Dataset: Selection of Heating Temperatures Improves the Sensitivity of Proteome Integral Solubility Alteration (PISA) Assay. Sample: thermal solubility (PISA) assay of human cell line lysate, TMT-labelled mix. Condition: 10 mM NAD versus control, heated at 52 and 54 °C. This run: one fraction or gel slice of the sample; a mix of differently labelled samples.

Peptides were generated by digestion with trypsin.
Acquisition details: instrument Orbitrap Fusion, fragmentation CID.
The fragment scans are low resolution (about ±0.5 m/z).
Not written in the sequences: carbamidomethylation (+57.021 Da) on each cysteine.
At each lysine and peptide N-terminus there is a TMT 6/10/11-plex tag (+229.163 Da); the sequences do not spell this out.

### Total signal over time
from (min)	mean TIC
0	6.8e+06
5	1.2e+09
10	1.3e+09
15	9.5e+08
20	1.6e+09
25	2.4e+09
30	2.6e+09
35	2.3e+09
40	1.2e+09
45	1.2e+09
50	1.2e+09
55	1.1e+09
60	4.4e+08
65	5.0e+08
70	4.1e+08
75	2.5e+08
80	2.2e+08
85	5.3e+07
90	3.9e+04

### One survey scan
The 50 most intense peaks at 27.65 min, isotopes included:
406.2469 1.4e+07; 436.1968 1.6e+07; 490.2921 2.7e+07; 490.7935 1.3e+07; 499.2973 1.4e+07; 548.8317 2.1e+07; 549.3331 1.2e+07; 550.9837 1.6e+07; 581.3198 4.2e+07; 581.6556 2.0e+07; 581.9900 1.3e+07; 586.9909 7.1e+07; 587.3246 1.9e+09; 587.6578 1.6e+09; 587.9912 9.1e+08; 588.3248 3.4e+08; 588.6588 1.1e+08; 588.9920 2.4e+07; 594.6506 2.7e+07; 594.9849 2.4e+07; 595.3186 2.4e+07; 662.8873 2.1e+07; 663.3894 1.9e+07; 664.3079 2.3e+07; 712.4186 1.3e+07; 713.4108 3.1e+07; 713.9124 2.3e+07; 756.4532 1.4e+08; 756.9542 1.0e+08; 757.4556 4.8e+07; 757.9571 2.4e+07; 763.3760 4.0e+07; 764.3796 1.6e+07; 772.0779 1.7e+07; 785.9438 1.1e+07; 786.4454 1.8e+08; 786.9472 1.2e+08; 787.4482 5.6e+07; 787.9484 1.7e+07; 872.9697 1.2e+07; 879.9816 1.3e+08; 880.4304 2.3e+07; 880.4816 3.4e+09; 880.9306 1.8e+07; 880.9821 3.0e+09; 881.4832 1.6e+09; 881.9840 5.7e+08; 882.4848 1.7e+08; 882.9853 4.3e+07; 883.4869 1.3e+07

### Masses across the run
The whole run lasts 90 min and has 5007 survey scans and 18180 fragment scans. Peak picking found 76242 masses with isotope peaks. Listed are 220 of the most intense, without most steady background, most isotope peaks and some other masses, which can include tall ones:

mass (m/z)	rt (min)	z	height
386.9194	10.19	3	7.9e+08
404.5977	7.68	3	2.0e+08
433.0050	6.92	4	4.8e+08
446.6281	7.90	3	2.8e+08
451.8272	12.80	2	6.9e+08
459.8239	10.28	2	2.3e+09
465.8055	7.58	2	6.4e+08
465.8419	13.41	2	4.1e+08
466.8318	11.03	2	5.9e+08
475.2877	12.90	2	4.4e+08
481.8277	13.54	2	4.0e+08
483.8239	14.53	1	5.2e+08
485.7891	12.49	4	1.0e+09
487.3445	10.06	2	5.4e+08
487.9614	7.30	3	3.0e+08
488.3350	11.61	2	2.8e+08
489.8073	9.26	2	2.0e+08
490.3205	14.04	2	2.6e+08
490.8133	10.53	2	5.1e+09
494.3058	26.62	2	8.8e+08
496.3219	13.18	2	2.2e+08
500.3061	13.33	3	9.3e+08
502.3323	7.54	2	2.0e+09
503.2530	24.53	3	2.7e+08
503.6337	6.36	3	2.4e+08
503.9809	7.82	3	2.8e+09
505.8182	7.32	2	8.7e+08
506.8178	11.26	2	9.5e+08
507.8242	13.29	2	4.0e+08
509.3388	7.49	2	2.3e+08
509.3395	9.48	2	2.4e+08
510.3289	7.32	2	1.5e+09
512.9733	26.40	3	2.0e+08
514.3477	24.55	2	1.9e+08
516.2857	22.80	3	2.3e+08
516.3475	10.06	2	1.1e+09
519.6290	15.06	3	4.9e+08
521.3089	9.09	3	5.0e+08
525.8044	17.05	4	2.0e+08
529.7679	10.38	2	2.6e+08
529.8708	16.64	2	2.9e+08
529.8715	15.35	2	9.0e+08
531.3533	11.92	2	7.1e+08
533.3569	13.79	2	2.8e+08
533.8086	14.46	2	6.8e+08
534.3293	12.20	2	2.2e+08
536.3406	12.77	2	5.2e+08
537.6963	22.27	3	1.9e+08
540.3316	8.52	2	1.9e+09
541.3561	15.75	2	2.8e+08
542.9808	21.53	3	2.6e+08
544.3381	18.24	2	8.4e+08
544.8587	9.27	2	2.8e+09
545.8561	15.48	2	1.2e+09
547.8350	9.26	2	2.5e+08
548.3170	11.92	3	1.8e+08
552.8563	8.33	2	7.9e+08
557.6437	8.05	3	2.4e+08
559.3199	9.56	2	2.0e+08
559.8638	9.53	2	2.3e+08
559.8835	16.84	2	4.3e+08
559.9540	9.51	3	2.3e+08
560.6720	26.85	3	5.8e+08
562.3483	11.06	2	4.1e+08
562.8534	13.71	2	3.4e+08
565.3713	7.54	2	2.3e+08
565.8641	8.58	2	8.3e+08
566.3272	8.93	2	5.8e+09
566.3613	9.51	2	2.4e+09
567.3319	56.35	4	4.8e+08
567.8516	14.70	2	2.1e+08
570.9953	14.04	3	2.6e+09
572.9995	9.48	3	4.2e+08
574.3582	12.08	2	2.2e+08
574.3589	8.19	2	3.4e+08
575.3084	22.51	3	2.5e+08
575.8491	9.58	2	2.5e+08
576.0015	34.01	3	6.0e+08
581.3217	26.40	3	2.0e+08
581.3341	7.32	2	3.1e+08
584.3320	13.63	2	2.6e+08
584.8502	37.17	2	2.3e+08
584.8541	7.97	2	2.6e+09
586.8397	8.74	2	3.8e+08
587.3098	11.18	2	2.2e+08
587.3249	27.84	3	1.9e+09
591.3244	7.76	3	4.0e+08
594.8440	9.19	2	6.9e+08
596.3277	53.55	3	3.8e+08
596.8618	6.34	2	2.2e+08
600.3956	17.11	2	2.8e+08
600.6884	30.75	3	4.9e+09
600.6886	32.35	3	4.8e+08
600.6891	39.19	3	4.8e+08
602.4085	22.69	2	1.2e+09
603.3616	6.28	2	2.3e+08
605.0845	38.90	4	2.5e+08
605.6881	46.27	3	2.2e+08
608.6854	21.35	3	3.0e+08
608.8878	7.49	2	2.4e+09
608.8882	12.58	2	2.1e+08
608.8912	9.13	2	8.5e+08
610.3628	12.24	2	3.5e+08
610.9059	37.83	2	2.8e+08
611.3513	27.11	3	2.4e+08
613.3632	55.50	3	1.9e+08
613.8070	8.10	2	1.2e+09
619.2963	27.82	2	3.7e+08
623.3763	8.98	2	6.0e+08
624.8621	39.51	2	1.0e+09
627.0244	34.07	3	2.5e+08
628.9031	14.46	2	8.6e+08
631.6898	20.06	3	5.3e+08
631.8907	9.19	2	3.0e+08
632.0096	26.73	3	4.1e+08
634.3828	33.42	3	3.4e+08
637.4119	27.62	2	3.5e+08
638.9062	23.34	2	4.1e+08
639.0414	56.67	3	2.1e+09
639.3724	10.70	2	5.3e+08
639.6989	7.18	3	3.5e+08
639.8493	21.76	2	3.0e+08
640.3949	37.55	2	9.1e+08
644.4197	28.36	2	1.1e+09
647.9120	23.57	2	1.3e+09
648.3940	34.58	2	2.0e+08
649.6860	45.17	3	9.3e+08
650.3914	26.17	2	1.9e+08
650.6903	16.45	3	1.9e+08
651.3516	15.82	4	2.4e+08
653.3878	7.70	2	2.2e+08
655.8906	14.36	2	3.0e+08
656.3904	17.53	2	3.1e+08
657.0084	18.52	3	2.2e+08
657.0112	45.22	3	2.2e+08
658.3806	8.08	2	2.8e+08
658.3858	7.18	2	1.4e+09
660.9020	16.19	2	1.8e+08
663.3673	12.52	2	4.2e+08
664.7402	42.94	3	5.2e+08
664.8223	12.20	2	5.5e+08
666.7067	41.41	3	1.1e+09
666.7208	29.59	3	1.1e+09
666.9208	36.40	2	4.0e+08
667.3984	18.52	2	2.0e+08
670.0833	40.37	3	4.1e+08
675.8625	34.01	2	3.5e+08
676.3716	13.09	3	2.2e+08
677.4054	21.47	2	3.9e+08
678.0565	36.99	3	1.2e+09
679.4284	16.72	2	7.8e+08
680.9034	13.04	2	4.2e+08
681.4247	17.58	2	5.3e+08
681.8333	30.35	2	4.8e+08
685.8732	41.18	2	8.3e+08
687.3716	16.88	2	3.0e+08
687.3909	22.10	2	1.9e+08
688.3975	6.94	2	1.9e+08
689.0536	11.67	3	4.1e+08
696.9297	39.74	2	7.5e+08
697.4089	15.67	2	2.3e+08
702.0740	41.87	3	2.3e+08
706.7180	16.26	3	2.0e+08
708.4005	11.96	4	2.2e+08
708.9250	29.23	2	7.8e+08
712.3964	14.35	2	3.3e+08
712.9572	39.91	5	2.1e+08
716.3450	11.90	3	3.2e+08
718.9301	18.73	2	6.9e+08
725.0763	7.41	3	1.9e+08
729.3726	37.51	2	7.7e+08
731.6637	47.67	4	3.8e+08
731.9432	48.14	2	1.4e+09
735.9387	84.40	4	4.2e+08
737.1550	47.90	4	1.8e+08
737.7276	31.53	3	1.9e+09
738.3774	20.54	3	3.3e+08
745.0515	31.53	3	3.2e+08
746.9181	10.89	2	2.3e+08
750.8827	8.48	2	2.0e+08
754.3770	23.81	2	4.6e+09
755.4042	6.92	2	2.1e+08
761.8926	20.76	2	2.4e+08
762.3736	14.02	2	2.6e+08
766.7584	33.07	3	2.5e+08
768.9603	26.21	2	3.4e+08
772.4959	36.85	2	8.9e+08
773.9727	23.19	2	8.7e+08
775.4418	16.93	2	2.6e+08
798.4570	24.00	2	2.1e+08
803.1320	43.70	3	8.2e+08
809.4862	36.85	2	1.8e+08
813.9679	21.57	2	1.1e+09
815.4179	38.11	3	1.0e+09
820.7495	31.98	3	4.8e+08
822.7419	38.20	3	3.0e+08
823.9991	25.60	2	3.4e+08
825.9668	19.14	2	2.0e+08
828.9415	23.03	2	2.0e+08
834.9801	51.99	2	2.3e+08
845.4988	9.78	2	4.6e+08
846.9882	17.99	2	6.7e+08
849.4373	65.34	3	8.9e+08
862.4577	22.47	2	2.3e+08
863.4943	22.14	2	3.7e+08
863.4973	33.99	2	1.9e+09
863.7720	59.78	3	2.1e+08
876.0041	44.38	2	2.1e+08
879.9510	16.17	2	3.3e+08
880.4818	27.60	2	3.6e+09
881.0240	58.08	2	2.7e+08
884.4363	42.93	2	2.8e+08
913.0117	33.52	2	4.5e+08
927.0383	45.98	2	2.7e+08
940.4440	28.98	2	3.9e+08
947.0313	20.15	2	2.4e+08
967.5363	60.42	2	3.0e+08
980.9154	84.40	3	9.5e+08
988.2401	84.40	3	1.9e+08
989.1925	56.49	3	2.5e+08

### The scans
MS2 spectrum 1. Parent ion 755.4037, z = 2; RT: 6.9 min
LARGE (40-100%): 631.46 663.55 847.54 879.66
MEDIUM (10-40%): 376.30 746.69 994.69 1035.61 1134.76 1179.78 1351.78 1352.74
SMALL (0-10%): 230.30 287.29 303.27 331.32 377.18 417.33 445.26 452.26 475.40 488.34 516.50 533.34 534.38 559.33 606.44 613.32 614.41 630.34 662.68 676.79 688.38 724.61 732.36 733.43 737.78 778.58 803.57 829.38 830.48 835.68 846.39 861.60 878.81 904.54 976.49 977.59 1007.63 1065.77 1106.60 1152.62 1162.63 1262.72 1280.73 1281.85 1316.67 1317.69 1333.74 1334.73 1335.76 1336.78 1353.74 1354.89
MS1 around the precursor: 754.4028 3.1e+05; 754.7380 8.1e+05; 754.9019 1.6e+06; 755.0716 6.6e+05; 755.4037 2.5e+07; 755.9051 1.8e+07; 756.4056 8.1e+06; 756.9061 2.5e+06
Peak assignments:
| m/z | ion |
|---|---|
| 376.30 | y1 +K |
| 475.40 | y2 +V |
| 606.44 | y3 +M |
| 663.55 | y4 +G |
| 778.58 | y5 +D |
| 879.66 | y6 +T |
| 994.69 | y7 +D |
| 1065.77 | y8 +A |
| 1179.78 | y9 +N |
| 331.32 | b1 +T |
| 445.26 | b2 +N |
| 516.50 | b3 +A |
| 631.46 | b4 +D |
| 847.54 | b6 +TD |
| 904.54 | b7 +G |
| 1035.61 | b8 +M |
| 1134.76 | b9 +V |
| 829.38 | b6-H2O |
| 488.34 | a3 |
| 1007.63 | a8 |
| 746.69 | precursor-H2O^2+ |
| 377.18 | y1 isotope |
Best match: TNADTDGMVK
Estimated probability: 99%
Protein: Dihydrolipoyl dehydrogenase, mitochondrial (DLD, P09622)

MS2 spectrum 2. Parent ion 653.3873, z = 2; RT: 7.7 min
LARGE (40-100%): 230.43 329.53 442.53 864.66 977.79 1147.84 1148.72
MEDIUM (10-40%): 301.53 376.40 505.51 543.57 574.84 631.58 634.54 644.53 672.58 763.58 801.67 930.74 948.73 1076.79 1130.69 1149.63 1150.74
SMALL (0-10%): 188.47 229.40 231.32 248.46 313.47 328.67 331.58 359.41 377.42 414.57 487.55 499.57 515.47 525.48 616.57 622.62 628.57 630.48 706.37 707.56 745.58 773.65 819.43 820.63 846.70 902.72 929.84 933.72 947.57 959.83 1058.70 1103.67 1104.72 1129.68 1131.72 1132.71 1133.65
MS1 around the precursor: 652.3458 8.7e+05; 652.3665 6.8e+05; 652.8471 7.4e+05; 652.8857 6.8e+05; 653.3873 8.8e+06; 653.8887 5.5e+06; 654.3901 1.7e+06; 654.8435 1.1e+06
Peak assignments:
| m/z | ion |
|---|---|
| 376.40 | y1 +K |
| 505.51 | y2 +E |
| 634.54 | y3 +E |
| 763.58 | y4 +E |
| 864.66 | y5 +T |
| 977.79 | y6 +I |
| 329.53 | b1 +V |
| 442.53 | b2 +I |
| 543.57 | b3 +T |
| 672.58 | b4 +E |
| 801.67 | b5 +E |
| 930.74 | b6 +E |
| 487.55 | y2-H2O |
| 616.57 | y3-H2O |
| 745.58 | y4-H2O |
| 846.70 | y5-H2O |
| 959.83 | y6-H2O |
| 525.48 | b3-H2O |
| 301.53 | a1 |
| 414.57 | a2 |
| 773.65 | a5 |
| 902.72 | a6 |
| 644.53 | precursor-H2O^2+ |
| 377.42 | y1 isotope |
Best match: VITEEEK
Estimated probability: 50%
Next best: VLTEEEK (50%)
I/L variants: identical fragment masses.
Protein: Large ribosomal subunit protein eL13 (RPL13, P26373) (or a close relative)

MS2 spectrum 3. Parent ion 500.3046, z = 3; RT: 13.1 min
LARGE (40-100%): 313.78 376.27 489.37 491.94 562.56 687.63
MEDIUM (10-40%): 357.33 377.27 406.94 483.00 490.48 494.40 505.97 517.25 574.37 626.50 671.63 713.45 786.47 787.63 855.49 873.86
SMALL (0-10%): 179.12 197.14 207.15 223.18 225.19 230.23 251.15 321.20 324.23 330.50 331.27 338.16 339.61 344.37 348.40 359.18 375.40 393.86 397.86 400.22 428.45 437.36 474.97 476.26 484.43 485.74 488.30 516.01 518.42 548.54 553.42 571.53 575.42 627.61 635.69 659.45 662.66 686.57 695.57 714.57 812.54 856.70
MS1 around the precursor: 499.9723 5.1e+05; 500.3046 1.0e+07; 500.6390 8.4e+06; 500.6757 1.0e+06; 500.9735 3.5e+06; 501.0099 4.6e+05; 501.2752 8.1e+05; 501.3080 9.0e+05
Peak assignments:
| m/z | ion |
|---|---|
| 376.27 | y1 +K |
| 489.37 | y2 +L |
| 626.50 | y3 +H |
| 313.78 | y3^2+ |
| 713.45 | y4 +S |
| 357.33 | y4^2+ |
| 812.54 | y5 +V |
| 406.94 | y5^2+ |
| 491.94 | y7^2+ +GI |
| 517.25 | b3 +TAD |
| 574.37 | b4 +G |
| 344.37 | b5^2+ +I |
| 786.47 | b6 +V |
| 393.86 | b6^2+ |
| 437.36 | b7^2+ +S |
| 505.97 | b8^2+ +H |
| 562.56 | b9^2+ +L |
| 483.00 | y7-H2O^2+ |
| 855.49 | b7-H2O |
| 494.40 | precursor-H2O^3+ |
| 377.27 | y1 isotope |
| 490.48 | y2 isotope |
| 518.42 | b3 isotope |
| 575.42 | b4 isotope |
| 627.61 | y3 isotope |
| 714.57 | y4 isotope |
| 787.63 | b6 isotope |
Best match: TADGIVSHLK
Estimated probability: 99%
Protein: Protein disulfide-isomerase A3 (PDIA3, P30101)

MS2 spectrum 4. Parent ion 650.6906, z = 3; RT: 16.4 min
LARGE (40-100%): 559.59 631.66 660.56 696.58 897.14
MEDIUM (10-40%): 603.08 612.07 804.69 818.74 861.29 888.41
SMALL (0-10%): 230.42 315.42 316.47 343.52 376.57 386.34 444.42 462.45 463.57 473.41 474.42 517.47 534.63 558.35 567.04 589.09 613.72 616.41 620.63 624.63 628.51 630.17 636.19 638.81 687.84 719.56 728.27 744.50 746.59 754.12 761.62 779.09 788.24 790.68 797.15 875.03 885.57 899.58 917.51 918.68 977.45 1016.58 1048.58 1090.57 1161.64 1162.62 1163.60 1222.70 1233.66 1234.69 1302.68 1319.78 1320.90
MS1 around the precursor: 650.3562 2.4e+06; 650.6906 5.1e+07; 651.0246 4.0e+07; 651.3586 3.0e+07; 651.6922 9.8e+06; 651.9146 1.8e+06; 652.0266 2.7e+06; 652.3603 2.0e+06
Peak assignments:
| m/z | ion |
|---|---|
| 376.57 | y1 +K |
| 463.57 | y2 +S |
| 534.63 | y3 +A |
| 631.66 | y4 +P |
| 746.59 | y5 +D |
| 567.04 | y8^2+ +VMR |
| 696.58 | y10^2+ +CV |
| 754.12 | y11^2+ +D |
| 804.69 | y12^2+ +T |
| 343.52 | b1 +L |
| 444.42 | b2 +T |
| 559.59 | b3 +D |
| 719.56 | b4 +C |
| 818.74 | b5 +V |
| 603.08 | b8^2+ +VMR |
| 1319.78 | b9 +D |
| 660.56 | b9^2+ |
| 788.24 | b12^2+ +PAS |
| 613.72 | y4-H2O |
| 315.42 | a1 |
| 1320.90 | b9 isotope |
Best match: LTDCVVMRDPASK
Estimated probability: 99%
Protein: Heterogeneous nuclear ribonucleoproteins A2/B1 (HNRNPA2B1, P22626)

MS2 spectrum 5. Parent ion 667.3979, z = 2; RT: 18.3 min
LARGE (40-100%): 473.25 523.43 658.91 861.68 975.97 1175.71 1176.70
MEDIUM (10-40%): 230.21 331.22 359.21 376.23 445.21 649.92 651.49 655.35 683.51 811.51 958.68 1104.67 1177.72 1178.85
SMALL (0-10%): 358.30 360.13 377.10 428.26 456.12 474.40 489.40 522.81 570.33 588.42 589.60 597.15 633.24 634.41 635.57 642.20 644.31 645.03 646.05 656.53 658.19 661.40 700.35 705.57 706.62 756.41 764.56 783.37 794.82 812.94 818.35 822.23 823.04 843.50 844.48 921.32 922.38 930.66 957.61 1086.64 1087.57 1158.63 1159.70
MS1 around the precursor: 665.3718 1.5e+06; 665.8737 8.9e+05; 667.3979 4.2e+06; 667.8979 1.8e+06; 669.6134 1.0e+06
Peak assignments:
| m/z | ion |
|---|---|
| 376.23 | y1 +K |
| 523.43 | y2 +F |
| 651.49 | y3 +Q |
| 764.56 | y4 +L |
| 861.68 | y5 +P |
| 975.97 | y6 +N |
| 359.21 | b1 +E |
| 473.25 | b2 +N |
| 570.33 | b3 +P |
| 683.51 | b4 +L |
| 811.51 | b5 +Q |
| 958.68 | b6 +F |
| 358.30 | y1-H2O |
| 634.41 | y3-NH3 |
| 957.61 | y6-H2O |
| 331.22 | a1 |
| 445.21 | a2 |
| 930.66 | a6 |
| 360.13 | b1 isotope |
| 377.10 | y1 isotope |
| 474.40 | b2 isotope |
| 635.57 | y3-NH3 isotope |
Best match: ENPLQFK
Estimated probability: 99%
Protein: Ezrin (EZR, P15311) (or a close relative)

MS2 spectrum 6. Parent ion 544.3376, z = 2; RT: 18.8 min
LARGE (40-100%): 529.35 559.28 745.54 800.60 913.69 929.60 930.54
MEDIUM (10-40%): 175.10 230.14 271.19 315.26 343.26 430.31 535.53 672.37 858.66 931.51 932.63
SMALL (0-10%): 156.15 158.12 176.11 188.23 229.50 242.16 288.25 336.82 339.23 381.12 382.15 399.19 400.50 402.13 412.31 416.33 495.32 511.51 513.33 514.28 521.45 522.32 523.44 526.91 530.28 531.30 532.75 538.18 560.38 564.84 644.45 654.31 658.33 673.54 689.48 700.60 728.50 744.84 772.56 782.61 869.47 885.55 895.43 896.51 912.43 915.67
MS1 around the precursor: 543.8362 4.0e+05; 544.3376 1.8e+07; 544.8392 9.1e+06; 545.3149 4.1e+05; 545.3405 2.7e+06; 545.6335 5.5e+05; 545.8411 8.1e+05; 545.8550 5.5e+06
Peak assignments:
| m/z | ion |
|---|---|
| 175.10 | y1 +R |
| 288.25 | y2 +L |
| 416.33 | y3 +Q |
| 529.35 | y4 +L |
| 658.33 | y5 +E |
| 745.54 | y6 +S |
| 343.26 | b1 +L |
| 430.31 | b2 +S |
| 559.28 | b3 +E |
| 672.37 | b4 +L |
| 800.60 | b5 +Q |
| 913.69 | b6 +L |
| 158.12 | y1-NH3 |
| 271.19 | y2-NH3 |
| 399.19 | y3-NH3 |
| 412.31 | b2-H2O |
| 654.31 | b4-H2O |
| 896.51 | b6-NH3 |
| 315.26 | a1 |
| 531.30 | a3 |
| 644.45 | a4 |
| 885.55 | a6 |
| 535.53 | precursor-H2O^2+ |
| 530.28 | y4 isotope |
| 560.38 | b3 isotope |
| 673.54 | b4 isotope |
Best match: LSELQLR
Estimated probability: 99%
Protein: Transmembrane emp24 domain-containing protein 9 (TMED9, Q9BVK6) (or a close relative)

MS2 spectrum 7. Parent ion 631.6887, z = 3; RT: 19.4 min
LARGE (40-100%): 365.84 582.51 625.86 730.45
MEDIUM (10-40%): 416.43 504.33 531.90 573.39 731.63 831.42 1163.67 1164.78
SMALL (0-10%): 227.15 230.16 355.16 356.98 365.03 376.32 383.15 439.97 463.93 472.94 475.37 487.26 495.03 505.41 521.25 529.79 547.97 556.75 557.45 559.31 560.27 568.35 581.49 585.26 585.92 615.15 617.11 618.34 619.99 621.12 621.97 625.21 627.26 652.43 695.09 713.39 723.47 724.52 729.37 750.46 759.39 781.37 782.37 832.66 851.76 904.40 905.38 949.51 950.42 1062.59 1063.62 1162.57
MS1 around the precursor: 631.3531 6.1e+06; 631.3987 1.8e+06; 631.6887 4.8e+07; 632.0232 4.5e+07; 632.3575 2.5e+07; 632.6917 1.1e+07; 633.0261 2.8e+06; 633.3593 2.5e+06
Peak assignments:
| m/z | ion |
|---|---|
| 376.32 | y1 +K |
| 504.33 | y2 +Q |
| 730.45 | y4 +PE |
| 365.84 | y4^2+ |
| 831.42 | y5 +T |
| 416.43 | y5^2+ |
| 472.94 | y6^2+ +L |
| 556.75 | y8^2+ +PA |
| 781.37 | b4 |
| 949.51 | b6 +PA |
| 475.37 | b6^2+ |
| 1062.59 | b7 +L |
| 531.90 | b7^2+ |
| 1163.67 | b8 +T |
| 582.51 | b8^2+ |
| 759.39 | b11^2+ +PEQ |
| 463.93 | y6-H2O^2+ |
| 547.97 | y8-H2O^2+ |
| 573.39 | b8-H2O^2+ |
| 621.97 | b9-H2O^2+ |
| 625.86 | precursor-H2O^3+ |
| 505.41 | y2 isotope |
| 731.63 | y4 isotope |
| 782.37 | b4 isotope |
| 950.42 | b6 isotope |
| 1063.62 | b7 isotope |
| 1164.78 | b8 isotope |
Best match: PYQYPALTPEQK
Estimated probability: 99%
Protein: Fructose-bisphosphate aldolase A (ALDOA, P04075)

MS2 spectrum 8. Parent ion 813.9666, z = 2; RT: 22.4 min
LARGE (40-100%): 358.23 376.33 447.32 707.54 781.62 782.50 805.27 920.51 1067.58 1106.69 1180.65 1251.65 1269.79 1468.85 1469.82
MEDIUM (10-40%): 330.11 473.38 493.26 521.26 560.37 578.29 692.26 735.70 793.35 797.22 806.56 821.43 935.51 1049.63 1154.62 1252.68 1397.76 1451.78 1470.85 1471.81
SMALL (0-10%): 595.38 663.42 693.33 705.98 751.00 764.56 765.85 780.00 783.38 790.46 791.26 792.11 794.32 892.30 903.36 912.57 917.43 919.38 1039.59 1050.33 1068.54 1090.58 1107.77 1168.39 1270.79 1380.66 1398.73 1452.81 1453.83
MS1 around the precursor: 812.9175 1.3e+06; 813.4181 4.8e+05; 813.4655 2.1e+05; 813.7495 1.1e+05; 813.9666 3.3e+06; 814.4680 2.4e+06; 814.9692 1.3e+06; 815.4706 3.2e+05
Peak assignments:
| m/z | ion |
|---|---|
| 376.33 | y1 +K |
| 447.32 | y2 +A |
| 707.54 | y4 +FL |
| 806.56 | y5 +V |
| 935.51 | y6 +E |
| 1049.63 | y7 +N |
| 1106.69 | y8 +G |
| 1269.79 | y9 +Y |
| 358.23 | b1 +Q |
| 521.26 | b2 +Y |
| 578.29 | b3 +G |
| 692.26 | b4 +N |
| 821.43 | b5 +E |
| 920.51 | b6 +V |
| 1067.58 | b7 +F |
| 1180.65 | b8 +L |
| 1251.65 | b9 +A |
| 903.36 | b6-NH3 |
| 493.26 | a2 |
| 1039.59 | a7 |
| 560.37 | y3 or b3-H2O |
| 805.27 | precursor-H2O^2+ |
| 693.33 | b4 isotope |
| 1068.54 | b7 isotope |
| 1107.77 | y8 isotope |
| 1270.79 | y9 isotope |
Best match: QYGNEVFLAK
Estimated probability: 99%
Protein: T-complex protein 1 subunit theta (CCT8, P50990)

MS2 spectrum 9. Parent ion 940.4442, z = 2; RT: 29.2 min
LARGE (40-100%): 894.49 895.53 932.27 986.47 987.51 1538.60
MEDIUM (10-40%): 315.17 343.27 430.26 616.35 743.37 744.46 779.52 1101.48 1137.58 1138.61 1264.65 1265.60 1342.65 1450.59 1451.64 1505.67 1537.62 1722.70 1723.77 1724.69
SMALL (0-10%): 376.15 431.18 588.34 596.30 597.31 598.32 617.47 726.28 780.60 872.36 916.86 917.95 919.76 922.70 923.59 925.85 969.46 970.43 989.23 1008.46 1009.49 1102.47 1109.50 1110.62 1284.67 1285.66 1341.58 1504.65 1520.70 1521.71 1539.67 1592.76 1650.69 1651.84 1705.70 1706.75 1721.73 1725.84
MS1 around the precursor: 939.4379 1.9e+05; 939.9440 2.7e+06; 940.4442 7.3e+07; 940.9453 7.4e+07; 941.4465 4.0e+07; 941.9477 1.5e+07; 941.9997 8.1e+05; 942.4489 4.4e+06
Peak assignments:
| m/z | ion |
|---|---|
| 376.15 | y3 +SNR |
| 596.30 | y5 +GY |
| 743.37 | y6 +F |
| 872.36 | y7 +E |
| 986.47 | y8 +N |
| 1101.48 | y9 +D |
| 1264.65 | y10 +Y |
| 1450.59 | y11 +W |
| 1537.62 | y12 +S |
| 343.27 | b1 +I |
| 430.26 | b2 +S |
| 616.35 | b3 +W |
| 779.52 | b4 +Y |
| 894.49 | b5 +D |
| 1008.46 | b6 +N |
| 1137.58 | b7 +E |
| 1284.67 | b8 +F |
| 1341.58 | b9 +G |
| 1504.65 | b10 +Y |
| 1705.70 | b12 +SN |
| 969.46 | y8-NH3 |
| 1520.70 | y12-NH3 |
| 598.32 | b3-H2O |
| 315.17 | a1 |
| 588.34 | a3 |
| 1109.50 | a7 |
| 932.27 | precursor-NH3^2+ |
| 431.18 | b2 isotope |
| 597.31 | y5 isotope |
| 617.47 | b3 isotope |
| 744.46 | y6 isotope |
| 780.60 | b4 isotope |
| 895.53 | b5 isotope |
| 970.43 | y8-NH3 isotope |
| 987.51 | y8 isotope |
| 1102.47 | y9 isotope |
| 1138.61 | b7 isotope |
| 1265.60 | y10 isotope |
| 1285.66 | b8 isotope |
| 1521.71 | y12-NH3 isotope |
Best match: ISWYDNEFGYSNR
Estimated probability: 99%
Protein: Glyceraldehyde-3-phosphate dehydrogenase (GAPDH, P04406)

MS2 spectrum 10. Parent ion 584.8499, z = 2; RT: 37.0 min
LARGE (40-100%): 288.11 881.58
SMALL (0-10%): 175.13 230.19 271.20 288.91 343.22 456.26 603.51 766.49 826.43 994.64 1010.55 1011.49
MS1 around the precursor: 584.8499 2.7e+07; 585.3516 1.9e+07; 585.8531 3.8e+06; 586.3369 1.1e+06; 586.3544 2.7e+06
Peak assignments:
| m/z | ion |
|---|---|
| 175.13 | y1 +R |
| 288.11 | y2 +L |
| 826.43 | y6 |
| 343.22 | b1 +L |
| 456.26 | b2 +I |
| 603.51 | b3 +F |
| 766.49 | b4 +Y |
| 881.58 | b5 +D |
| 994.64 | b6 +L |
| 271.20 | y2-NH3 |
Best match: LIFYDLR
Estimated probability: 90%
Next best: LLFYDIR (5%)
I/L variants: identical fragment masses.
Protein: Lysine--tRNA ligase (KARS1, Q15046) (or a close relative)

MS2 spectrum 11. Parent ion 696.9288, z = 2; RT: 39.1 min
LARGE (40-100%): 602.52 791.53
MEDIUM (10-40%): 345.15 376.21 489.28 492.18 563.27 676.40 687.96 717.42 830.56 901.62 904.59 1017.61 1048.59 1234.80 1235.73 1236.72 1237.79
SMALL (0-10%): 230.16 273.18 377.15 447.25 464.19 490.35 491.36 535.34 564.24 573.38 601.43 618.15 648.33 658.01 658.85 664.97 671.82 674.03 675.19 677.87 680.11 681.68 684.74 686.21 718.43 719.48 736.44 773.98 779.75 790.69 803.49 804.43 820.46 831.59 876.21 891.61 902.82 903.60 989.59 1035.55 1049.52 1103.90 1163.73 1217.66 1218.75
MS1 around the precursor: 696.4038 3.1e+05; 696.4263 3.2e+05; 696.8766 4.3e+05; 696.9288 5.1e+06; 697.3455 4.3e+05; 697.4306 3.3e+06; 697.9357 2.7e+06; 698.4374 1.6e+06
Peak assignments:
| m/z | ion |
|---|---|
| 376.21 | y1 +K |
| 489.28 | y2 +I |
| 602.52 | y3 +I |
| 717.42 | y4 +D |
| 830.56 | y5 +I |
| 901.62 | y6 +A |
| 1048.59 | y7 +F |
| 345.15 | b1 +D |
| 492.18 | b2 +F |
| 563.27 | b3 +A |
| 676.40 | b4 +I |
| 791.53 | b5 +D |
| 904.59 | b6 +I |
| 1017.61 | b7 +I |
| 464.19 | a2 |
| 535.34 | a3 |
| 648.33 | a4 |
| 687.96 | precursor-H2O^2+ |
| 377.15 | y1 isotope |
| 490.35 | y2 isotope |
| 564.24 | b3 isotope |
| 718.43 | y4 isotope |
| 831.59 | y5 isotope |
| 1049.52 | y7 isotope |
Best match: DFAIDIIK
Estimated probability: 99%
Protein: Inorganic pyrophosphatase (PPA1, Q15181)

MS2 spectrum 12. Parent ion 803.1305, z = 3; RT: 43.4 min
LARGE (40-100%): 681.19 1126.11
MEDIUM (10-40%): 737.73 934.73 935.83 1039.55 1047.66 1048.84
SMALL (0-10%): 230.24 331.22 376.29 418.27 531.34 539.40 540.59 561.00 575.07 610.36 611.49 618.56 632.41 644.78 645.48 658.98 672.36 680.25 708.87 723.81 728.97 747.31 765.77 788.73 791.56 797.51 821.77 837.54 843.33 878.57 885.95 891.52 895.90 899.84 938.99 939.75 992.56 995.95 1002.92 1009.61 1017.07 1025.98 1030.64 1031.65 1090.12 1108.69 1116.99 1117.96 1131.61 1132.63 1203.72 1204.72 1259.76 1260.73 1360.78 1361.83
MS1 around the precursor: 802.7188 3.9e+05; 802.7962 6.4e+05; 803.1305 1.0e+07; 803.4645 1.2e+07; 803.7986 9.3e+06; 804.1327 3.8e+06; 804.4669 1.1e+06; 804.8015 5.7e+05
Peak assignments:
| m/z | ion |
|---|---|
| 376.29 | y1 +K |
| 539.40 | y2 +Y |
| 610.36 | y3 +A |
| 837.54 | y5 +NL |
| 934.73 | y6 +P |
| 1047.66 | y7 +L |
| 1259.76 | y9 +PD |
| 765.77 | y11^2+ +NR |
| 938.99 | y14^2+ +SFL |
| 1039.55 | y16^2+ +SL |
| 331.22 | b1 +T |
| 418.27 | b2 +S |
| 531.34 | b3 +L |
| 878.57 | b6 +SFL |
| 992.56 | b7 +N |
| 575.07 | b8^2+ +R |
| 1360.78 | b10 +PD |
| 681.19 | b10^2+ |
| 737.73 | b11^2+ +L |
| 899.84 | b14^2+ +PNL |
| 540.59 | y2 isotope |
| 611.49 | y3 isotope |
| 935.83 | y6 isotope |
| 1048.84 | y7 isotope |
| 1260.73 | y9 isotope |
| 1361.83 | b10 isotope |
Best match: TSLSFLNRPDLPNLAYK
Estimated probability: 99%
Protein: Palmitoyl-protein thioesterase ABHD10, mitochondrial (ABHD10, Q9NUJ1)

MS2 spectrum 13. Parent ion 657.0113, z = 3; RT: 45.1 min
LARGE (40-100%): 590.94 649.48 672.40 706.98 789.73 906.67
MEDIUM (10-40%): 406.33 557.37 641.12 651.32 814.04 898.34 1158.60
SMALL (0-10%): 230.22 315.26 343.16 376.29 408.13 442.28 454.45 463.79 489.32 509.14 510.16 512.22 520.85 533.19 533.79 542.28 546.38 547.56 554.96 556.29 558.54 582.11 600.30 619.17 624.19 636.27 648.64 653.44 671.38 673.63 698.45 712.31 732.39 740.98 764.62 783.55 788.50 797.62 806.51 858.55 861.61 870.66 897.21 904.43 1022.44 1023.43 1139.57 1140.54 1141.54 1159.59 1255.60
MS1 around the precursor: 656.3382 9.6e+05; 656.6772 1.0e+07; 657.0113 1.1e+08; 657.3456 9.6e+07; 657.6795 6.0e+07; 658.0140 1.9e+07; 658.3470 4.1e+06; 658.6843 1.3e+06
Peak assignments:
| m/z | ion |
|---|---|
| 376.29 | y1 +K |
| 546.38 | y3 +GL |
| 789.73 | y5 +GW |
| 556.29 | y8^2+ +AND[+21.9819] |
| 649.48 | y9^2+ +W |
| 706.98 | y10^2+ +D |
| 764.62 | y11^2+ +D |
| 814.04 | y12^2+ +V |
| 343.16 | b1 +I |
| 442.28 | b2 +V |
| 557.37 | b3 +D |
| 672.40 | b4 +D |
| 590.94 | b8^2+ |
| 740.98 | b11^2+ +GWG |
| 797.62 | b12^2+ +L |
| 641.12 | y9-NH3^2+ |
| 788.50 | b12-H2O^2+ |
| 315.26 | a1 |
| 651.32 | precursor-H2O^3+ |
| 547.56 | y3 isotope |
| 558.54 | b3 isotope |
Best match: IVDDWANDGWGLK + a sodium ion in place of a proton (+21.982 Da) (site open)
Estimated probability: 90%
Protein: Calnexin (CANX, P27824)

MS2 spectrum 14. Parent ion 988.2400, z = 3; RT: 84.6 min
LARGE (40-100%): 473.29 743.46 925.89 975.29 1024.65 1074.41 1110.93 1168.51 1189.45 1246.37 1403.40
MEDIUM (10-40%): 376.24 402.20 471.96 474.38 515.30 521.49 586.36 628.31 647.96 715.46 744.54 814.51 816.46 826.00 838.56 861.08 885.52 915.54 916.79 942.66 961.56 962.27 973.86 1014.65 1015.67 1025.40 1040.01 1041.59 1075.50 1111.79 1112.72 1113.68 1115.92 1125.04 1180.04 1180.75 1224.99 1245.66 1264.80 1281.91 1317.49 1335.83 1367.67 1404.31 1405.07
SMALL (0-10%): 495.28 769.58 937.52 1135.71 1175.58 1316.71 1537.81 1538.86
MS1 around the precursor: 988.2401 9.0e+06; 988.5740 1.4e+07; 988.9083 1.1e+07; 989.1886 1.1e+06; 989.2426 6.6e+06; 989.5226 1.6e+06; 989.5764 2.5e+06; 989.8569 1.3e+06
Peak assignments:
| m/z | ion |
|---|---|
| 376.24 | y1 +K |
| 473.29 | y2 +P |
| 586.36 | y3 +I |
| 715.46 | y4 +E |
| 816.46 | y5 +T |
| 915.54 | y6 +V |
| 1014.65 | y7 +V |
| 1113.68 | y8 +V |
| 1264.80 | y9 +E[+21.9819] |
| 1335.83 | y10 +A |
| 1537.81 | y12 +TT |
| 769.58 | y12^2+ |
| 826.00 | y13^2+ +L |
| 961.56 | y16^2+ +ASL |
| 1040.01 | y18^2+ +GV |
| 1110.93 | y20^2+ +AA |
| 1168.51 | y21^2+ +D |
| 1224.99 | y22^2+ +L |
| 1316.71 | y24^2+ +AL |
| 402.20 | b2 +TA |
| 515.30 | b3 +L |
| 628.31 | b4 +L |
| 743.46 | b5 +D |
| 814.51 | b6 +A |
| 885.52 | b7 +A |
| 942.66 | b8 +G |
| 1041.59 | b9 +V |
| 1112.72 | b10 +A |
| 975.29 | b18^2+ |
| 1024.65 | b19^2+ +V |
| 1074.41 | b20^2+ +V |
| 1189.45 | b22^2+ +TE |
| 1245.66 | b23^2+ +I |
| 647.96 | b12-H2O^2+ |
| 925.89 | y15^2+ or b17^2+ |
| 474.38 | y2 isotope |
| 744.54 | b5 isotope |
| 1538.86 | y12 isotope |
Best match: TALLDAAGVASLLTTAEVVVTEIPK, carrying a sodium ion in place of a proton (+21.982 Da) at an undetermined site
Estimated probability: 90%
Protein: 60 kDa heat shock protein, mitochondrial (HSPD1, P10809)

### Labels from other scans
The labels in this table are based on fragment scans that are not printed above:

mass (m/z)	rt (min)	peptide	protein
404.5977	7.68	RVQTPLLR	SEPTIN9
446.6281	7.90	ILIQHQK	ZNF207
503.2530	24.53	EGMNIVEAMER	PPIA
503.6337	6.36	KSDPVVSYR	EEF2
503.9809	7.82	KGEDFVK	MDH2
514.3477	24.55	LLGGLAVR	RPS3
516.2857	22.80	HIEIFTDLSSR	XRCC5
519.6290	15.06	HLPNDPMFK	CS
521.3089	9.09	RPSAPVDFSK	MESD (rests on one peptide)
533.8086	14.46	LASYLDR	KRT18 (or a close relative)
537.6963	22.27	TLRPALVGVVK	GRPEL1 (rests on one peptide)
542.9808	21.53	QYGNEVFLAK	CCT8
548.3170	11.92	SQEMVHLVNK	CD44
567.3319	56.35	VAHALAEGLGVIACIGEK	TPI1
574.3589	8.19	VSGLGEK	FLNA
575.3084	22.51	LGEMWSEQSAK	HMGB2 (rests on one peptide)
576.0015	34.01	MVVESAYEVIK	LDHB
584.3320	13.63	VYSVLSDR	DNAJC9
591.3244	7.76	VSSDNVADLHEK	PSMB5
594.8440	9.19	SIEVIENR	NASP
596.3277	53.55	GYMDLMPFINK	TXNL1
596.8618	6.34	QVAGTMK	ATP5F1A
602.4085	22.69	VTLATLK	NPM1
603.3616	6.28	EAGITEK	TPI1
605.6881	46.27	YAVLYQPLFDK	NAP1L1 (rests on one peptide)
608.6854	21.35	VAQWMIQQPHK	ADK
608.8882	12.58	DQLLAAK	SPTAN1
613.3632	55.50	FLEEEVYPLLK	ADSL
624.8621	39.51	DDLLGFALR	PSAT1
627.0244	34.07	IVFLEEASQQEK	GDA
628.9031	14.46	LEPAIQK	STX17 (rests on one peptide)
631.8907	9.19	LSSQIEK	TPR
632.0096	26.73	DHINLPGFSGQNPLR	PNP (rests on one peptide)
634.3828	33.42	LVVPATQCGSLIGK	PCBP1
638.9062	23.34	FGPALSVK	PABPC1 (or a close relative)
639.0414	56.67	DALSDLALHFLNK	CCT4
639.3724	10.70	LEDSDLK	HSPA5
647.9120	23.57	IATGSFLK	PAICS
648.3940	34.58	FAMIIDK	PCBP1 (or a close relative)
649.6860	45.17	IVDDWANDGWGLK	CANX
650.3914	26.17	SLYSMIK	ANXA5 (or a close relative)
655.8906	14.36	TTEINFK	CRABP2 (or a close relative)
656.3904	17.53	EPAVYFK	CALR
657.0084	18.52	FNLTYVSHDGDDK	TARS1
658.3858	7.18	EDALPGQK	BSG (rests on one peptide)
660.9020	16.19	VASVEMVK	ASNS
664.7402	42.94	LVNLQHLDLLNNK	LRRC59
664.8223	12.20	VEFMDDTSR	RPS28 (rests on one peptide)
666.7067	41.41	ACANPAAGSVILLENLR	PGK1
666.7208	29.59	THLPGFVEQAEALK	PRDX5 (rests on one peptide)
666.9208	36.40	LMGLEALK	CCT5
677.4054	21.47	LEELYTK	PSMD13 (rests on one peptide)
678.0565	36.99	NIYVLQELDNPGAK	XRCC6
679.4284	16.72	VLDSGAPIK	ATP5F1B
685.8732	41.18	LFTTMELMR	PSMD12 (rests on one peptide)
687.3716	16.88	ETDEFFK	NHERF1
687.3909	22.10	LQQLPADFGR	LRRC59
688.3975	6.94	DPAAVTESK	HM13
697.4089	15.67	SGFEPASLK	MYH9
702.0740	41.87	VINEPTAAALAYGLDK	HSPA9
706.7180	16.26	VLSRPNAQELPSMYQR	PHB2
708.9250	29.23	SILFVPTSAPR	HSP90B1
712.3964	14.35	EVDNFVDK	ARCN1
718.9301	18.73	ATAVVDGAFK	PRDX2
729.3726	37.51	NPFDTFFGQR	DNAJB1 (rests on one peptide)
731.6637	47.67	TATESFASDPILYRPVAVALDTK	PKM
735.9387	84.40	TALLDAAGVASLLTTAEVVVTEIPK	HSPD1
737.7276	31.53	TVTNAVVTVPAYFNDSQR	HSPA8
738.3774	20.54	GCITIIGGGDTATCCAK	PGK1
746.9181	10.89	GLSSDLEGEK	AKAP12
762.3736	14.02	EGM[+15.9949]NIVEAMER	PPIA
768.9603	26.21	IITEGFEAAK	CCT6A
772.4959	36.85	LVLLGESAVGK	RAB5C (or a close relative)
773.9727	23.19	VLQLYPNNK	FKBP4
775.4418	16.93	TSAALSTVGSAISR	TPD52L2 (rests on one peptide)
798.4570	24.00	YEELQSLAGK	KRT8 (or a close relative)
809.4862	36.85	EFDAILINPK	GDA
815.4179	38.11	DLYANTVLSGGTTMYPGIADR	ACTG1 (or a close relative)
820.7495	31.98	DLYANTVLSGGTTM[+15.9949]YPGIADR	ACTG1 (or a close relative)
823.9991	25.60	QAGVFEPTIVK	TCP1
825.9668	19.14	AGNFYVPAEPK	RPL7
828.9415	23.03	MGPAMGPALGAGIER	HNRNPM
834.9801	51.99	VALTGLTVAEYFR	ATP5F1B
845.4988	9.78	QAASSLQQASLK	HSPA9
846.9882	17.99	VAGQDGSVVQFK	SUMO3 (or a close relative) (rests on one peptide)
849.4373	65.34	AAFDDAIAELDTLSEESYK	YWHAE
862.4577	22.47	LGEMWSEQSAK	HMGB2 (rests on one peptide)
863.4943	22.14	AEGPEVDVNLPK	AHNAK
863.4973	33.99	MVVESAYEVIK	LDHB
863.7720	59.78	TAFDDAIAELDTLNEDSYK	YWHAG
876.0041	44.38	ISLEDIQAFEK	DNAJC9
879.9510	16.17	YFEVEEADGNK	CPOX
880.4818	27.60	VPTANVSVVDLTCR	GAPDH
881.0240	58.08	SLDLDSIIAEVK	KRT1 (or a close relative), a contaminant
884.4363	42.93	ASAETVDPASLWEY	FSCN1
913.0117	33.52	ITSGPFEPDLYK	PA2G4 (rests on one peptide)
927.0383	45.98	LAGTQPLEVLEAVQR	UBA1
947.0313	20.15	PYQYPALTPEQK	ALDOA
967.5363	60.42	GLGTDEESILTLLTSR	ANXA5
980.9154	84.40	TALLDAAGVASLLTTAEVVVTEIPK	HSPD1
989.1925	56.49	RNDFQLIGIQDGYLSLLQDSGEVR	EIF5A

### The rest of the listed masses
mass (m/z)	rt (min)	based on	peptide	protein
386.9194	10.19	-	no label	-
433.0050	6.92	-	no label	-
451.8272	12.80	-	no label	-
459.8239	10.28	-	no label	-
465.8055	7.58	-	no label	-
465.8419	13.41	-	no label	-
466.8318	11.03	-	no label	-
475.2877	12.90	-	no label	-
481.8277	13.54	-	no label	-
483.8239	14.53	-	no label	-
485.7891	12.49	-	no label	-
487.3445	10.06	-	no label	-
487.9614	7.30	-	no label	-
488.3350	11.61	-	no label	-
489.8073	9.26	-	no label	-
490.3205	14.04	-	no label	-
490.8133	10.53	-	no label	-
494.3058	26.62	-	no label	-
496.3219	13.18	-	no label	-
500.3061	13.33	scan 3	TADGIVSHLK	PDIA3
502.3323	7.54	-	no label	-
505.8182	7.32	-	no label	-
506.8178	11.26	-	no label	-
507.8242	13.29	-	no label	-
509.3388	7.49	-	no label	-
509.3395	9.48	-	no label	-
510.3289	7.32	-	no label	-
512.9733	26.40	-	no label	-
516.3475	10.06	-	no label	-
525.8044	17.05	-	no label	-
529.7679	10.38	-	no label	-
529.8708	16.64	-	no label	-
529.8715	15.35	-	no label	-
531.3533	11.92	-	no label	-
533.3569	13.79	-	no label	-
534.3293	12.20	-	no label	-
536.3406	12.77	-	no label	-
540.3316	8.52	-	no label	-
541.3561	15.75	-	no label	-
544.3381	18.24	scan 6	LSELQLR	TMED9 (or a close relative)
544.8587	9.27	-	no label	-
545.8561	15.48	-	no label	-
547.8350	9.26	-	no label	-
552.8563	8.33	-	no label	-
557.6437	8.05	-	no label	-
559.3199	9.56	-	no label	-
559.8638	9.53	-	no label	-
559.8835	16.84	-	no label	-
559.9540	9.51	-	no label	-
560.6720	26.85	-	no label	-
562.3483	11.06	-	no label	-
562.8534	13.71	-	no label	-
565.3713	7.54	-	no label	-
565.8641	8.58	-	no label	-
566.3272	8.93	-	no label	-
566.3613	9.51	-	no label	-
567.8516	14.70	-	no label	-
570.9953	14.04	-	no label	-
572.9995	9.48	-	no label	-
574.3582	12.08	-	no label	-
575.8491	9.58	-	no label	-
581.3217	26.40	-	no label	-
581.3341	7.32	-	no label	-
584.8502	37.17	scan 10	LIFYDLR	KARS1 (or a close relative)
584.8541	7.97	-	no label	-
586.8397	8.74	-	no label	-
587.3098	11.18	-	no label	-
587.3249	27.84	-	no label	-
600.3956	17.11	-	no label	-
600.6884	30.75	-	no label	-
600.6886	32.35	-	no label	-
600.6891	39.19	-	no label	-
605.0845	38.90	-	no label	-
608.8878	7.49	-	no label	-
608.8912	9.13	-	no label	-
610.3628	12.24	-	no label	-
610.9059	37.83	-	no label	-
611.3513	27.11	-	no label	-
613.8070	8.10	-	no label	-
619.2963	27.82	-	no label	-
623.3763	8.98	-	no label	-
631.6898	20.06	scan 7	PYQYPALTPEQK	ALDOA
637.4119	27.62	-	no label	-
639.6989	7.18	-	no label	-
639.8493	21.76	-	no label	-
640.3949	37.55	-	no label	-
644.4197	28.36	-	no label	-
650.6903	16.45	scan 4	LTDCVVMRDPASK	HNRNPA2B1
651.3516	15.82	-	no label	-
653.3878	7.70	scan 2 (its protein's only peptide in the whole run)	VITEEEK (I or L uncertain)	RPL13 (or a close relative) (rests on one peptide)
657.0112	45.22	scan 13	IVDDWANDGWGLK with a sodium ion in place of a proton (+21.982 Da); the site is not settled	CANX
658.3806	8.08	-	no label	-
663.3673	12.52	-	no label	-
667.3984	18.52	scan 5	ENPLQFK	EZR (or a close relative)
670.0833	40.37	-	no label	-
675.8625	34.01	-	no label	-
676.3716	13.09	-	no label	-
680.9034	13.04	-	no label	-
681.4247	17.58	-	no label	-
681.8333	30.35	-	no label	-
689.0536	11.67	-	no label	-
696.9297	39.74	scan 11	DFAIDIIK	PPA1
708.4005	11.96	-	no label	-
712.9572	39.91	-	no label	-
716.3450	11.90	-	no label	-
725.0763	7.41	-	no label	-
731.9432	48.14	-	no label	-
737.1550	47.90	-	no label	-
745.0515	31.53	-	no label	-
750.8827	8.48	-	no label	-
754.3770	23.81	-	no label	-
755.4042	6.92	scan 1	TNADTDGMVK	DLD
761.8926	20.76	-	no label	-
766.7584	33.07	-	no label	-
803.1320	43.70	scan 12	TSLSFLNRPDLPNLAYK	ABHD10
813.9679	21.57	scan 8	QYGNEVFLAK	CCT8
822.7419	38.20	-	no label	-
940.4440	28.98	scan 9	ISWYDNEFGYSNR	GAPDH
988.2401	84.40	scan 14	TALLDAAGVASLLTTAEVVVTEIPK with a sodium ion in place of a proton (+21.982 Da) (unlocalised)	HSPD1

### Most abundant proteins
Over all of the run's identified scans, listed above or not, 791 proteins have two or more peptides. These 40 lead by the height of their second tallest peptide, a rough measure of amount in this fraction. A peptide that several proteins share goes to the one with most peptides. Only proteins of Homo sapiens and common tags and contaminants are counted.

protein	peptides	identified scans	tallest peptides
Triosephosphate isomerase (TPI1, P60174)	8	89	2.2e+09 4.8e+08 2.3e+08
Stress-70 protein, mitochondrial (HSPA9, P38646)	11	30	9.4e+08 4.6e+08 2.3e+08
Glyceraldehyde-3-phosphate dehydrogenase (GAPDH, P04406)	9	35	3.6e+09 3.9e+08 1.4e+07
Pyruvate kinase PKM (PKM, P14618)	7	36	4.4e+08 3.8e+08 3.2e+07
Phosphoglycerate kinase 1 (PGK1, P00558)	6	26	1.1e+09 3.3e+08 5.4e+07
ATP synthase F(1) complex subunit beta, mitochondrial (ATP5F1B, P06576)	9	27	7.8e+08 2.3e+08 6.0e+07
DnaJ homolog subfamily C member 9 (DNAJC9, Q8WXX5)	3	5	2.6e+08 2.1e+08 6.9e+07
Heterogeneous nuclear ribonucleoprotein M (HNRNPM, P52272)	3	13	3.8e+08 2.0e+08 9.7e+07
Poly(rC)-binding protein 1 (PCBP1, Q15365)	7	10	3.4e+08 2.0e+08 5.0e+07
T-complex protein 1 subunit theta (CCT8, P50990)	5	9	1.1e+09 1.9e+08 2.3e+07
Annexin A5 (ANXA5, P08758)	4	8	3.0e+08 1.9e+08 6.3e+06
Leucine-rich repeat-containing protein 59 (LRRC59, Q96AG4)	4	7	5.2e+08 1.9e+08 1.1e+07
Elongation factor 2 (EEF2, P13639)	19	42	2.4e+08 1.8e+08 1.8e+08
Guanine deaminase (GDA, Q9Y2T3)	2	3	2.5e+08 1.8e+08
Neuroblast differentiation-associated protein AHNAK (AHNAK, Q09666)	26	49	3.7e+08 1.7e+08 7.5e+07
Eukaryotic translation initiation factor 3 subunit C-like protein (EIF3CL, B5ME19) (or a close relative)	4	5	1.8e+08 1.7e+08 8.6e+07
Large ribosomal subunit protein uL30 (RPL7, P18124)	2	5	2.0e+08 1.7e+08
60 kDa heat shock protein, mitochondrial (HSPD1, P10809)	7	36	9.5e+08 1.6e+08 3.2e+07
Spectrin alpha chain, non-erythrocytic 1 (SPTAN1, Q13813)	10	14	2.1e+08 1.6e+08 2.5e+07
Palmitoyl-protein thioesterase ABHD10, mitochondrial (ABHD10, Q9NUJ1)	5	12	8.2e+08 1.6e+08 4.8e+07
Actin, cytoplasmic 2 (ACTG1, P63261) (or a close relative)	7	111	1.0e+09 1.5e+08 1.5e+07
Lysine--tRNA ligase (KARS1, Q15046)	4	6	2.3e+08 1.4e+08 6.1e+07
Glucosidase 2 subunit beta (PRKCSH, P14314)	2	7	1.5e+08 1.3e+08
Eukaryotic initiation factor 4A-I (EIF4A1, P60842)	5	6	1.3e+08 1.3e+08 4.5e+06
Keratin, type II cytoskeletal 8 (KRT8, P05787)	5	11	2.1e+08 1.2e+08 2.8e+07
Ubiquitin-like modifier-activating enzyme 1 (UBA1, P22314)	2	7	2.7e+08 1.2e+08
T-complex protein 1 subunit eta (CCT7, Q99832)	6	54	1.1e+08 1.1e+08 2.6e+07
Peptidyl-prolyl cis-trans isomerase FKBP4 (FKBP4, Q02790)	4	14	8.7e+08 1.1e+08 2.0e+07
Heat shock protein HSP 90-alpha (HSP90AA1, P07900)	5	12	1.4e+08 1.1e+08 5.6e+07
T-complex protein 1 subunit epsilon (CCT5, P48643)	3	7	4.0e+08 1.1e+08 2.2e+07
Alpha-enolase (ENO1, P06733)	8	39	2.4e+08 1.0e+08 8.9e+06
Endoplasmic reticulum chaperone BiP (HSPA5, P11021)	7	32	5.3e+08 1.0e+08 2.1e+07
Microtubule-associated protein 4 (MAP4, P27816)	4	4	1.1e+08 1.0e+08 7.6e+06
Calreticulin (CALR, P27797)	5	15	3.1e+08 9.8e+07 2.1e+07
Asparagine synthetase [glutamine-hydrolyzing] (ASNS, P08243)	3	8	1.8e+08 9.6e+07 1.3e+06
Signal peptide peptidase (HM13, Q8TCT9)	3	4	1.9e+08 9.4e+07 5.4e+07
Glycine--tRNA ligase (GARS1, P41250)	5	13	1.3e+08 9.3e+07 8.5e+07
Filamin-A (FLNA, P21333)	6	9	3.4e+08 9.3e+07 4.8e+07
AP-2 complex subunit mu (AP2M1, Q96CW1)	2	3	9.5e+07 9.2e+07
NAD-dependent malic enzyme, mitochondrial (ME2, P23368)	5	6	1.7e+08 8.2e+07 1.7e+07